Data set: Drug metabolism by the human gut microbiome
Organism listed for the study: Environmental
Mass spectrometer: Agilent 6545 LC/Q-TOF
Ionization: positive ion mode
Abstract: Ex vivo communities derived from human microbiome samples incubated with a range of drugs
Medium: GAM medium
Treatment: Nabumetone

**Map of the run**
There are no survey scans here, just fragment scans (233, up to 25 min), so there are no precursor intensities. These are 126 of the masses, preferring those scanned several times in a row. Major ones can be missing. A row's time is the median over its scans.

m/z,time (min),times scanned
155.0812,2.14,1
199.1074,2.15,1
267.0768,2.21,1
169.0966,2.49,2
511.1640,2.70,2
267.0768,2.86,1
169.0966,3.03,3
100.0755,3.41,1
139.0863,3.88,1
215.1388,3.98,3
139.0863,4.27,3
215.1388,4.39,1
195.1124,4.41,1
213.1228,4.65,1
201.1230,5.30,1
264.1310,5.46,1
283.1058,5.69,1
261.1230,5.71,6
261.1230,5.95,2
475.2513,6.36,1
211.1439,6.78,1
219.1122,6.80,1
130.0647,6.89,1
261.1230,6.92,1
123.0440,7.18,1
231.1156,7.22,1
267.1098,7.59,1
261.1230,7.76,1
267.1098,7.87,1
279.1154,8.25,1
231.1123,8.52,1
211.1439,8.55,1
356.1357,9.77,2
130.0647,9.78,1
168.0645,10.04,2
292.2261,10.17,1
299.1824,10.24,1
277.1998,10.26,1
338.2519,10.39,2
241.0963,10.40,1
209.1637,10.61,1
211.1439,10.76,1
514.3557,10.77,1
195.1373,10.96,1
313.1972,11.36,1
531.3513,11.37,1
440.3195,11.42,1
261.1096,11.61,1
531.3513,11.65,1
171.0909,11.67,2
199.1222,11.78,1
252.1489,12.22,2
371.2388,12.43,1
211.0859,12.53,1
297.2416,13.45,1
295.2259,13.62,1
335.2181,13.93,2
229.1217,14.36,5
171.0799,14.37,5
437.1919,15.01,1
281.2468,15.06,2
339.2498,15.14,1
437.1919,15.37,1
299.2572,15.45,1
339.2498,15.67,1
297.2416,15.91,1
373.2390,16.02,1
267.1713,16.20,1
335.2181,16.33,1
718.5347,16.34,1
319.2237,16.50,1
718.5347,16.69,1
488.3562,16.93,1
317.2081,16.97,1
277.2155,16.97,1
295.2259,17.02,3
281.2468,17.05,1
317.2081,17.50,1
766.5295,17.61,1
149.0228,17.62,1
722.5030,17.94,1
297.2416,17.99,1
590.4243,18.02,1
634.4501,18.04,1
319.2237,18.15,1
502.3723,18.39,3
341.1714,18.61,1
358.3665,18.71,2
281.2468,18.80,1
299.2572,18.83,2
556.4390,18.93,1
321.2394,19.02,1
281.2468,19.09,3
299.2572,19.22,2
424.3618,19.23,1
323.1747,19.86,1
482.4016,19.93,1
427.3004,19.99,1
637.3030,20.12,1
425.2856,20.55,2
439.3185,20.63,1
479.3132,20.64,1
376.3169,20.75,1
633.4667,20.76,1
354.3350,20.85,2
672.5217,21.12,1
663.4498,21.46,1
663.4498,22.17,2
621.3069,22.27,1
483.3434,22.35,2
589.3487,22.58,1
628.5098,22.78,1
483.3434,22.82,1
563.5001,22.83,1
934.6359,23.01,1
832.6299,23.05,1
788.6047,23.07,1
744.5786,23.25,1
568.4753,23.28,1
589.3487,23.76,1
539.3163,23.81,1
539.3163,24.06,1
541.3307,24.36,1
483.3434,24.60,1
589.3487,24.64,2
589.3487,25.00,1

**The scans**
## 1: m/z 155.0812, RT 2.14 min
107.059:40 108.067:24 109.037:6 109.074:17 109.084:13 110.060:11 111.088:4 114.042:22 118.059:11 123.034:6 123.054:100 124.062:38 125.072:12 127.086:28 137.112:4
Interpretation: Tentatively 5-(methoxymethyl)-2-methyl-1-oxidopyrazin-1-ium, COCc1c[n+]([O-])c(C)cn1 (C7H10N2O2, [M+H]+).
Assigned peaks: 127.086 C6H11N2O+ loss of CO; 123.054 C6H7N2O+ loss of CH4O; 110.060 C6H8NO+ loss of CH3NO; 109.074 C6H9N2+ loss of CH2O2; 107.059 C6H7N2+ loss of CH4O2
Possible structures for C7H10N2O2 [M+H]+ (probability): 5-(methoxymethyl)-2-methyl-1-oxidopyrazin-1-ium, COCc1c[n+]([O-])c(C)cn1: 0.53; none of these: 0.47

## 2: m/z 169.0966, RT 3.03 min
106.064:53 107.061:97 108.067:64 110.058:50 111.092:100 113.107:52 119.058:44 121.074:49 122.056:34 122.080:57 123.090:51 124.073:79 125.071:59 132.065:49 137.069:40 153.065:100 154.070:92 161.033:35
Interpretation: C8H13N2O2+; most likely C8H12N2O2 as [M+H]+. No structure assigned.
Assigned peaks: 153.065 C7H9N2O2+ loss of CH4; 137.069 C7H9N2O+ loss of CH4O; 125.071 C6H9N2O+ loss of C2H4O; 121.074 C7H9N2+ loss of CH4O2; 113.107 C6H13N2+ loss of C2O2; 111.092 C6H11N2+ loss of C2H2O2; 107.061 C6H7N2+ loss of C2H6O2; 106.064 C7H8N+ loss of CH5NO2

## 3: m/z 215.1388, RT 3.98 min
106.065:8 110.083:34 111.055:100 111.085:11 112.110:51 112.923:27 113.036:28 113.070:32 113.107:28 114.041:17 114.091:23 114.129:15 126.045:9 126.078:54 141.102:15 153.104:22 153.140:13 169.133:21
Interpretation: C10H19N2O3+; most likely C10H18N2O3 as [M+H]+. No structure assigned.
Assigned peaks: 169.133 C9H17N2O+ loss of CH2O2; 141.102 C7H13N2O+ loss of C3H6O2; 114.091 C6H12NO+ loss of C4H7NO2; 113.107 C6H13N2+ loss of C4H6O3; 113.070 C5H9N2O+ loss of C5H10O2; 111.055 C5H7N2O+ loss of C5H12O2; 106.065 C7H8N+

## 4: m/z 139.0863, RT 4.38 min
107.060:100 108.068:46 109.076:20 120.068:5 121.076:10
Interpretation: C7H11N2O+; most likely C7H10N2O as [M+H]+. No structure assigned.
Assigned peaks: 121.076 C7H9N2+ loss of H2O; 109.076 C6H9N2+ loss of CH2O; 107.060 C6H7N2+ loss of CH4O
Possible structures for C7H10N2O [M+H]+ (probability): 2-(3-methylpyrazin-2-yl)ethanol, Cc1nccnc1CCO: 0.09; 4-(1H-imidazol-5-yl)but-3-en-1-ol, OCCC=Cc1cnc[nH]1: 0.04; 2-pyrazin-2-ylpropan-1-ol, CC(CO)c1cnccn1: 0.04; none of these: 0.83

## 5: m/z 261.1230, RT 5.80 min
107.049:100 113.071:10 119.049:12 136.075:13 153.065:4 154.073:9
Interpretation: Level 3: C14H16N2O3 | [M+H]+ | cyclo(tyrosyl-prolyl) or isomer | O=C1NC(Cc2ccc(O)cc2)C(=O)N2CCCC12. Compound class: Organic acids and derivatives / Carboxylic acids and derivatives.
Assigned peaks: 153.065 C7H9N2O2+ loss of C7H8O; 136.075 C8H10NO+ loss of C6H7NO2; 119.049 C8H7O+ loss of C6H10N2O2; 113.071 C5H9N2O+ loss of C9H8O2; 107.049 C7H7O+ loss of C7H10N2O2

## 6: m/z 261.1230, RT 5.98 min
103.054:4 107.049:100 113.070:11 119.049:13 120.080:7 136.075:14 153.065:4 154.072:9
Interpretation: C14H16N2O3, [M+H]+: cyclo(tyrosyl-prolyl) or an isomer (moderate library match). c1(O)ccc(CC2NC(=O)C3CCCN3C2=O)cc1. Compound class: Organic acids and derivatives / Carboxylic acids and derivatives.
Assigned peaks: 153.065 C7H9N2O2+ loss of C7H8O; 136.075 C8H10NO+ loss of C6H7NO2; 119.049 C8H7O+ loss of C6H10N2O2; 113.070 C5H9N2O+ loss of C9H8O2; 107.049 C7H7O+ loss of C7H10N2O2

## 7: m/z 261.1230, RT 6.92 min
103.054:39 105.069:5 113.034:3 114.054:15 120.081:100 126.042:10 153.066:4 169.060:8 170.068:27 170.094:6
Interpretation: [M+H]+ of C14H16N2O3. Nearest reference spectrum cyclo(Phe-4-Hyp), C1(Cc2ccccc2)NC(=O)C2CC(O)CN2C1=O; the fit is partial, so an isomer is as likely. Class: Carboxylic acids and derivatives.
Assigned peaks: 169.060 C7H9N2O3+ loss of C7H8; 153.066 C7H9N2O2+ loss of C7H8O; 120.081 C8H10N+ loss of C6H7NO3; 114.054 C5H8NO2+ loss of C9H9NO; 113.034 C4H5N2O2+ loss of C10H12O; 105.069 C8H9+ loss of C6H8N2O3; 103.054 C8H7+ loss of C6H10N2O3

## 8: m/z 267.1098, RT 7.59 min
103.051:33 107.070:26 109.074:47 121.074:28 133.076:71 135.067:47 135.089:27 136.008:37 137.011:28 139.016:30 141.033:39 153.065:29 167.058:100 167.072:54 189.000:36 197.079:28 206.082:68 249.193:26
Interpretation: Tentatively cyclo(L-Phe-D-Pro), O=C1NC(Cc2ccccc2)C(=O)N2CCCC12 or a related isomer (C14H16N2O2, [M+Na]+). This ion alone may not settle the call.
Assigned peaks: 167.058 C9H8N2Na+ loss of C5H8O2; 153.065 C7H9N2O2+ loss of C7H7Na; 135.089 C6H12N2Na+ loss of C8H4O2; 133.076 C8H9N2+ loss of C6H7NaO2; 109.074 C4H10N2Na+ loss of C10H6O2

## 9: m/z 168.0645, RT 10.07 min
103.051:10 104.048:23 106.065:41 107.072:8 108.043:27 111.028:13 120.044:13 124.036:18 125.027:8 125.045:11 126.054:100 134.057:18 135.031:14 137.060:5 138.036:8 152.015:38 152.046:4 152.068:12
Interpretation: C8H10NO3+; most likely C8H9NO3 as [M+H]+. No structure assigned.
Assigned peaks: 126.054 C6H8NO2+ loss of C2H2O; 120.044 C7H6NO+ loss of CH4O2; 108.043 C6H6NO+ loss of C2H4O2; 106.065 C7H8N+ loss of CH2O3; 104.048 C7H6N+ loss of CH2O2 + H2O

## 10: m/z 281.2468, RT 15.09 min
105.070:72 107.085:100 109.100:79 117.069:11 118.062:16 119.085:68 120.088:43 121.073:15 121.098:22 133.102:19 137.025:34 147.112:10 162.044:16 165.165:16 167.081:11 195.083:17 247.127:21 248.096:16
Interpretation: C18H33O2+; most likely C18H32O2 as [M+H]+. No structure assigned.
Assigned peaks: 133.102 C10H13+; 119.085 C9H11+; 117.069 C9H9+; 109.100 C8H13+ loss of C10H20O2; 107.085 C8H11+ loss of C10H22O2; 105.070 C8H9+

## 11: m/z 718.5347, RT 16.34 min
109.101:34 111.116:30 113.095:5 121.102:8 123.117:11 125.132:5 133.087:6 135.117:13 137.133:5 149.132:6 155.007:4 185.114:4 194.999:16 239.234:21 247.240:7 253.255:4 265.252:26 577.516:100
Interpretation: phosphatidylethanolamine; PE 34:1; C39H76NO8P; [M+H]+.
Assigned peaks: 577.516 C37H69O4+ loss of C2H8NO4P; 265.252 C18H33O+; 247.240 C18H31+; 149.132 C11H17+; 137.133 C10H17+; 135.117 C10H15+; 125.132 C9H17+; 123.117 C9H15+; 121.102 C9H13+; 113.095 C7H13O+; 111.116 C8H15+; 109.101 C8H13+

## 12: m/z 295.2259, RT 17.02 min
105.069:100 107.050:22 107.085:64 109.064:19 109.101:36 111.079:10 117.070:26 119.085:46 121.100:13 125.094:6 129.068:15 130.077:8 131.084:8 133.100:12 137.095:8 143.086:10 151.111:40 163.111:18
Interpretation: C18H31O3+; most likely C18H30O3 as [M+H]+. No structure assigned.
Assigned peaks: 163.111 C11H15O+ loss of C7H16O2; 151.111 C10H15O+ loss of C8H16O2; 143.086 C11H11+; 137.095 C9H13O+ loss of C9H18O2; 133.100 C10H13+ loss of C8H18O3; 131.084 C10H11+; 129.068 C10H9+; 125.094 C8H13O+ loss of C10H18O2; 121.100 C9H13+ loss of C9H18O3; 119.085 C9H11+ loss of C9H20O3; 117.070 C9H9+; 111.079 C7H11O+ loss of C11H20O2; 109.101 C8H13+ loss of C10H18O3; 109.064 C7H9O+ loss of C11H22O2; 107.085 C8H11+ loss of C10H20O3; 107.050 C7H7O+ loss of C11H24O2; 105.069 C8H9+ loss of C10H22O3

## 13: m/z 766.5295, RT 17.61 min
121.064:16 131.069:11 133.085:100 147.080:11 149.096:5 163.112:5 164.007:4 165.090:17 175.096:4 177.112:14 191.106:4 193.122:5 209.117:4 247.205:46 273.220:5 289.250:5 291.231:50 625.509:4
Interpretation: Tentatively CCCCCCCCCc1ccc(OCCOCCOCCOCCOCCOCCOCCOCCOCCOCCOCCOCCO)cc1 or a related isomer (C39H72O13, [M+NH4]+). Class: Phenol ethers.
Assigned peaks: 291.231 C19H31O2+; 289.250 C20H33O+; 273.220 C19H29O+; 247.205 C17H27O+; 209.117 C12H17O3+; 193.122 C12H17O2+; 177.112 C8H17O4+; 175.096 C8H15O4+; 165.090 C10H13O2+; 163.112 C11H15O+; 149.096 C10H13O+; 147.080 C10H11O+; 133.085 C6H13O3+; 131.069 C6H11O3+; 121.064 C8H9O+
Possible structures for C39H72O13 [M+NH4]+ (probability): CCCCCCCCCc1ccc(OCCOCCOCCOCCOCCOCCOCCOCCOCCOCCOCCOCCO)cc1: 0.36; CCC(C)CCC(CC)c1ccc(OCCOCCOCCOCCOCCOCCOCCOCCOCCOCCOCCOCCO)cc1: 0.04; CCCCCCC(C)(C)c1ccc(OCCOCCOCCOCCOCCOCCOCCOCCOCCOCCOCCOCCO)cc1: 0.03; none of these: 0.57

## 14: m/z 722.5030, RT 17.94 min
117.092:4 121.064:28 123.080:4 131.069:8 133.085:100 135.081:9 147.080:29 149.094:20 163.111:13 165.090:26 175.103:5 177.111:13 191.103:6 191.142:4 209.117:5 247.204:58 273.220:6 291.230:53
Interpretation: Tentatively CCCCCCCCCc1ccc(OCCOCCOCCOCCOCCOCCOCCOCCOCCOCCOCCO)cc1 or a related isomer (C37H68O12, [M+NH4]+). Class: Phenol ethers.
Assigned peaks: 291.230 C19H31O2+; 273.220 C19H29O+; 247.204 C17H27O+; 209.117 C12H17O3+; 191.142 C13H19O+; 177.111 C8H17O4+; 165.090 C10H13O2+; 163.111 C11H15O+; 149.094 C10H13O+; 147.080 C10H11O+; 135.081 C9H11O+; 133.085 C6H13O3+; 131.069 C6H11O3+; 121.064 C8H9O+
Possible structures for C37H68O12 [M+NH4]+ (probability): CCCCCCCCCc1ccc(OCCOCCOCCOCCOCCOCCOCCOCCOCCOCCOCCO)cc1: 0.39; CCCCCCC(C)(C)c1ccc(OCCOCCOCCOCCOCCOCCOCCOCCOCCOCCOCCO)cc1: 0.05; CCC(C)CCC(CC)c1ccc(OCCOCCOCCOCCOCCOCCOCCOCCOCCOCCOCCO)cc1: 0.05; CCCCCC(C)(CC)c1ccc(OCCOCCOCCOCCOCCOCCOCCOCCOCCOCCOCCO)cc1: 0.04; none of these: 0.47

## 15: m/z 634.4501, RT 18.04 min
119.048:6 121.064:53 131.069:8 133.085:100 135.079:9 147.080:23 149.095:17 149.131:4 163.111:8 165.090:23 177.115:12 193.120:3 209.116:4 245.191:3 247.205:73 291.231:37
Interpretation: Tentatively Nonoxynol-9, CCCCCCCCCc1ccc(OCCOCCOCCOCCOCCOCCOCCOCCOCCO)cc1 (C33H60O10, [M+NH4]+). Class: Phenol ethers.
Assigned peaks: 291.231 C19H31O2+; 247.205 C17H27O+; 165.090 C10H13O2+; 163.111 C11H15O+; 149.095 C10H13O+; 147.080 C10H11O+; 135.079 C9H11O+; 133.085 C6H13O3+; 131.069 C6H11O3+; 121.064 C8H9O+; 119.048 C8H7O+
Possible structures for C33H60O10 [M+NH4]+ (probability): Nonoxynol-9, CCCCCCCCCc1ccc(OCCOCCOCCOCCOCCOCCOCCOCCOCCO)cc1: 0.51; CCC(C)CCC(CC)c1ccc(OCCOCCOCCOCCOCCOCCOCCOCCOCCO)cc1: 0.07; CCC(C)CC(C)(CC)c1ccc(OCCOCCOCCOCCOCCOCCOCCOCCOCCO)cc1: 0.06; CCCCCCC(C)(C)c1ccc(OCCOCCOCCOCCOCCOCCOCCOCCOCCO)cc1: 0.05; none of these: 0.31

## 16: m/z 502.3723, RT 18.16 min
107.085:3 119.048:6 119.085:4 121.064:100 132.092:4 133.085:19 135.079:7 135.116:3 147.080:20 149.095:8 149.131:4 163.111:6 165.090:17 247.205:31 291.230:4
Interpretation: Tentatively CCCCCCCCCc1ccc(OCCOCCOCCOCCOCCOCCO)cc1 (C27H48O7, [M+NH4]+). Class: Phenol ethers.
Assigned peaks: 247.205 C17H27O+; 165.090 C10H13O2+; 163.111 C11H15O+; 149.131 C11H17+; 149.095 C10H13O+; 147.080 C10H11O+; 135.079 C9H11O+; 121.064 C8H9O+; 119.048 C8H7O+
Possible structures for C27H48O7 [M+NH4]+ (probability): CCCCCCCCCc1ccc(OCCOCCOCCOCCOCCOCCO)cc1: 0.64; none of these: 0.36

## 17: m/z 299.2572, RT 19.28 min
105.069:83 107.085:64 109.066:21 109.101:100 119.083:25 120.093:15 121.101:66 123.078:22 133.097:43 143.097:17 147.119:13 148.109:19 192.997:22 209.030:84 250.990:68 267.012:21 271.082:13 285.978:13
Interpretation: C18H35O3+; most likely C18H34O3 as [M+H]+. No structure assigned.

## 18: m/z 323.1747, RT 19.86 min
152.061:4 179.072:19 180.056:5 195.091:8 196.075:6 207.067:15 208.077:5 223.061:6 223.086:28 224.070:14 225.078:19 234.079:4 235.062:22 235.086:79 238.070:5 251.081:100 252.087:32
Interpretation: Tentatively 1-(methylamino)-4-(pentylamino)anthracene-9,10-dione, CCCCCNc1ccc(NC)c2c1C(=O)c1ccccc1C2=O or a related isomer (C20H22N2O2, [M+H]+). Class: Anthracenes.
Assigned peaks: 251.081 C15H11N2O2+ loss of C5H12; 235.086 C15H11N2O+ loss of C5H12O; 224.070 C14H10NO2+ loss of C6H13N; 223.086 C14H11N2O+ loss of C6H12O; 196.075 C13H10NO+ loss of C7H13NO; 195.091 C13H11N2+ loss of C7H12O2
Possible structures for C20H22N2O2 [M+H]+ (probability): 1-(methylamino)-4-(pentylamino)anthracene-9,10-dione, CCCCCNc1ccc(NC)c2c1C(=O)c1ccccc1C2=O: 0.29; none of these: 0.71

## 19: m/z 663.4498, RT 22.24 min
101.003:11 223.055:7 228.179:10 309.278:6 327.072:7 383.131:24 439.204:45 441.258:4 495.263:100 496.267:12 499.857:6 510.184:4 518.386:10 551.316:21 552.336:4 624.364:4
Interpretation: Likely Tris(2,4-di-tert-butylphenyl)phosphate, CC(C)(C)c1ccc(OP(=O)(Oc2ccc(C(C)(C)C)cc2C(C)(C)C)Oc2ccc(C(C)(C)C)cc2C(C)(C)C)c(C(C)(C)C)c1 (C42H63O4P, [M+H]+). Class: Organic phosphoric acids and derivatives. This scan alone may not settle the call.
Assigned peaks: 495.263 C30H40O4P+ loss of C12H24; 439.204 C26H32O4P+
Possible structures for C42H63O4P [M+H]+ (probability): Tris(2,4-di-tert-butylphenyl)phosphate, CC(C)(C)c1ccc(OP(=O)(Oc2ccc(C(C)(C)C)cc2C(C)(C)C)Oc2ccc(C(C)(C)C)cc2C(C)(C)C)c(C(C)(C)C)c1: 0.79; tris(3,5-ditert-butylphenyl) phosphate, CC(C)(C)c1cc(OP(=O)(Oc2cc(C(C)(C)C)cc(C(C)(C)C)c2)Oc2cc(C(C)(C)C)cc(C(C)(C)C)c2)cc(C(C)(C)C)c1: 0.03; none of these: 0.18

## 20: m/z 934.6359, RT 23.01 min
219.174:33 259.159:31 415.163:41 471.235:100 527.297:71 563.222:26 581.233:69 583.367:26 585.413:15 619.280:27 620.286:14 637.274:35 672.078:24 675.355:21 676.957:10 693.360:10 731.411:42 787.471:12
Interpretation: Likely the lipid PI 40:3 (C49H89O13P, [M+NH4]+).
Assigned peaks: 693.360 C33H58O13P+; 581.233 C25H42O13P+; 527.297 C24H48O10P+; 219.174 C15H23O+

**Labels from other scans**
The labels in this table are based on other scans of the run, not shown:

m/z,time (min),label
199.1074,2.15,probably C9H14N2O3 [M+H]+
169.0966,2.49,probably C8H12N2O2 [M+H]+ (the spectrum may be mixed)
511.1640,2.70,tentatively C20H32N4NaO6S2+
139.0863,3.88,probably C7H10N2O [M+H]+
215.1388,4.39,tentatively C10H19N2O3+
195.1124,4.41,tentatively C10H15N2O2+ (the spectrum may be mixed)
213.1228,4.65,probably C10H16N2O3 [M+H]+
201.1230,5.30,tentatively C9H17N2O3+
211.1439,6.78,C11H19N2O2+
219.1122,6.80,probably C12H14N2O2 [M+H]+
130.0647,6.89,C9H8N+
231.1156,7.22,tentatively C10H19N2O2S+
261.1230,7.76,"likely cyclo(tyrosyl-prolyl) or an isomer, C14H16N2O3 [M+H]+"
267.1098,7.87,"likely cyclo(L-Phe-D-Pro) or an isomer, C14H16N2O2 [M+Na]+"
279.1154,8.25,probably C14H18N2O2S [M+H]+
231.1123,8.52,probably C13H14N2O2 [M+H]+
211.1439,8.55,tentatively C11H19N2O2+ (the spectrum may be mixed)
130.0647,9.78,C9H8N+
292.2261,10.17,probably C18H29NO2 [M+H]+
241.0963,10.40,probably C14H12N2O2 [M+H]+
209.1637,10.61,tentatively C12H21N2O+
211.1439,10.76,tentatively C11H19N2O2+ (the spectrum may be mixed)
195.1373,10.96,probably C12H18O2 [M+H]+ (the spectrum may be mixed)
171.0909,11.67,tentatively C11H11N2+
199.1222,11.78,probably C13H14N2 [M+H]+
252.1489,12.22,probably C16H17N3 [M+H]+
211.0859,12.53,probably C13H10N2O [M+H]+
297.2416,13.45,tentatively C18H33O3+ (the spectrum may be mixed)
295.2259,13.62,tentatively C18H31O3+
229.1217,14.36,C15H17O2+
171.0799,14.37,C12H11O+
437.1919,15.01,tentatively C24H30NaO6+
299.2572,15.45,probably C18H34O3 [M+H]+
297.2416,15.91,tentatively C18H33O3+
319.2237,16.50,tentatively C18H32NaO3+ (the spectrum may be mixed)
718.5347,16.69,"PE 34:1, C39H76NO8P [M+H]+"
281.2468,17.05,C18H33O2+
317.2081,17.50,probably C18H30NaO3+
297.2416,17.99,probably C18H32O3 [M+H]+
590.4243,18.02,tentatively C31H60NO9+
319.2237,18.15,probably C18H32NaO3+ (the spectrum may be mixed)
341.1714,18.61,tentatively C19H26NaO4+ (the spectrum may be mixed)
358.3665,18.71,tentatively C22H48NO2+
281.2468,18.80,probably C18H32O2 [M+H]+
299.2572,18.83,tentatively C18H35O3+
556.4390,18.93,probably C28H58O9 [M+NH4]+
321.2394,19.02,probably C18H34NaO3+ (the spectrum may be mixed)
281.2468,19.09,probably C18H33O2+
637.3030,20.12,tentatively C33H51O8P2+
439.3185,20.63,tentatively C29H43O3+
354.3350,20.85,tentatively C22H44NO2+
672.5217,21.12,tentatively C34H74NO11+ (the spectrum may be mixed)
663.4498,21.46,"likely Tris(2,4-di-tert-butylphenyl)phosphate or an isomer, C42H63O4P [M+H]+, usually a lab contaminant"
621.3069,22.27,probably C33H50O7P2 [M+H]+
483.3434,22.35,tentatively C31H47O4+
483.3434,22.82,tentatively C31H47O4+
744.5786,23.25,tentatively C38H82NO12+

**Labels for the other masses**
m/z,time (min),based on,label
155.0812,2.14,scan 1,"tentatively 5-(methoxymethyl)-2-methyl-1-oxidopyrazin-1-ium, C7H10N2O2 [M+H]+"
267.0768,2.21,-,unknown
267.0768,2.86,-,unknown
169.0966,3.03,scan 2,probably C8H12N2O2 [M+H]+
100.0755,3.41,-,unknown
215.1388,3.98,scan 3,probably C10H18N2O3 [M+H]+
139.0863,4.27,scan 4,probably C7H10N2O [M+H]+
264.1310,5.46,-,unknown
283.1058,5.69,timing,probably [M+Na]+ of the molecule that gives 261.1230 (tentatively cyclo(tyrosyl-prolyl) or an isomer)
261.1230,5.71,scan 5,"tentatively cyclo(tyrosyl-prolyl) or an isomer, C14H16N2O3 [M+H]+"
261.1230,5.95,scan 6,"tentatively cyclo(tyrosyl-prolyl) or an isomer, C14H16N2O3 [M+H]+"
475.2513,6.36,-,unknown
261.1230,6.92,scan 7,"tentatively cyclo(Phe-4-Hyp) or an isomer, C14H16N2O3 [M+H]+"
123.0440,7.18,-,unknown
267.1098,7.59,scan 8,"tentatively cyclo(L-Phe-D-Pro) or an isomer, C14H16N2O2 [M+Na]+"
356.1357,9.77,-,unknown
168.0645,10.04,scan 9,probably C8H9NO3 [M+H]+
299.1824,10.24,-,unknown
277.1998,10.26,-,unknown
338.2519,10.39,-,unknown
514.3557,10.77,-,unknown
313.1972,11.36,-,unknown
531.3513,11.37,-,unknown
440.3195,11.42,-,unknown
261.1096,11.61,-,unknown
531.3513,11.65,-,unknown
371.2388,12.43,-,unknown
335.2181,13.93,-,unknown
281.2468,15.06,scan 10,probably C18H32O2 [M+H]+
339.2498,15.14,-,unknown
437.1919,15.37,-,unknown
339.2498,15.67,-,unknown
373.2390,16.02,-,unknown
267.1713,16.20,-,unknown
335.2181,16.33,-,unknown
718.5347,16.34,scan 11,"PE 34:1, C39H76NO8P [M+H]+"
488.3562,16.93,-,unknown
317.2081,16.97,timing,probably [M+Na]+ of the molecule that gives 295.2259 (C18H30O3)
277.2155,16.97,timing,probably [M+H-H2O]+ of the molecule that gives 295.2259 (C18H30O3)
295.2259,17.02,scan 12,probably C18H30O3 [M+H]+
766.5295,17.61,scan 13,"tentatively CCCCCCCCCc1ccc(OCCOCCOCCOCCOCCOCCOCCOCCOCCOCCOCCOCCO)cc1 or an isomer, C39H72O13 [M+NH4]+, usually a lab contaminant"
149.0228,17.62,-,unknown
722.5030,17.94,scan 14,"tentatively CCCCCCCCCc1ccc(OCCOCCOCCOCCOCCOCCOCCOCCOCCOCCOCCO)cc1 or an isomer, C37H68O12 [M+NH4]+, usually a lab contaminant"
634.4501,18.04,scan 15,"tentatively Nonoxynol-9, C33H60O10 [M+NH4]+, usually a lab contaminant"
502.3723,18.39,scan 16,"tentatively CCCCCCCCCc1ccc(OCCOCCOCCOCCOCCOCCO)cc1, C27H48O7 [M+NH4]+, usually a lab contaminant"
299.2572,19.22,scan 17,probably C18H34O3 [M+H]+
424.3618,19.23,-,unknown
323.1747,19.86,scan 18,"tentatively 1-(methylamino)-4-(pentylamino)anthracene-9,10-dione or an isomer, C20H22N2O2 [M+H]+"
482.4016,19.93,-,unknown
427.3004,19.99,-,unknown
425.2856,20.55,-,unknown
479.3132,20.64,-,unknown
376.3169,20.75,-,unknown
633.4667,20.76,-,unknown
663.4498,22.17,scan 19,"likely Tris(2,4-di-tert-butylphenyl)phosphate, C42H63O4P [M+H]+, usually a lab contaminant"
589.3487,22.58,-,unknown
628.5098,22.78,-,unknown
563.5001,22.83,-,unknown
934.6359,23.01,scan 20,"likely PI 40:3, C49H89O13P [M+NH4]+"
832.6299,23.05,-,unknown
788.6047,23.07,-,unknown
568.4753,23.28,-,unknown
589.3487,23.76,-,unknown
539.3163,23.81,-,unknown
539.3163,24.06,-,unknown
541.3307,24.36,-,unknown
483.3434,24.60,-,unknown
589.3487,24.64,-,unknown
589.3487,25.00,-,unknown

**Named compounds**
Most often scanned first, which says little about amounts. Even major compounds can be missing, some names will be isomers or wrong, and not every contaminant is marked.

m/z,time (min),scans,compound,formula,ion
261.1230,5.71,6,tentatively cyclo(tyrosyl-prolyl) or an isomer,C14H16N2O3,[M+H]+
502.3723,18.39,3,"tentatively CCCCCCCCCc1ccc(OCCOCCOCCOCCOCCOCCO)cc1, usually a lab contaminant",C27H48O7,[M+NH4]+
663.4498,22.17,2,"likely Tris(2,4-di-tert-butylphenyl)phosphate, usually a lab contaminant",C42H63O4P,[M+H]+
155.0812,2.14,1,tentatively 5-(methoxymethyl)-2-methyl-1-oxidopyrazin-1-ium,C7H10N2O2,[M+H]+
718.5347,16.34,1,PE 34:1,C39H76NO8P,[M+H]+
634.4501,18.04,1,"tentatively Nonoxynol-9, usually a lab contaminant",C33H60O10,[M+NH4]+
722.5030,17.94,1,"tentatively CCCCCCCCCc1ccc(OCCOCCOCCOCCOCCOCCOCCOCCOCCOCCOCCO)cc1 or an isomer, usually a lab contaminant",C37H68O12,[M+NH4]+
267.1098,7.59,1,tentatively cyclo(L-Phe-D-Pro) or an isomer,C14H16N2O2,[M+Na]+
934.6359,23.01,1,likely PI 40:3,C49H89O13P,[M+NH4]+
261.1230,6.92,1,tentatively cyclo(Phe-4-Hyp) or an isomer,C14H16N2O3,[M+H]+
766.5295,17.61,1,"tentatively CCCCCCCCCc1ccc(OCCOCCOCCOCCOCCOCCOCCOCCOCCOCCOCCOCCO)cc1 or an isomer, usually a lab contaminant",C39H72O13,[M+NH4]+
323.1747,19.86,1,"tentatively 1-(methylamino)-4-(pentylamino)anthracene-9,10-dione or an isomer",C20H22N2O2,[M+H]+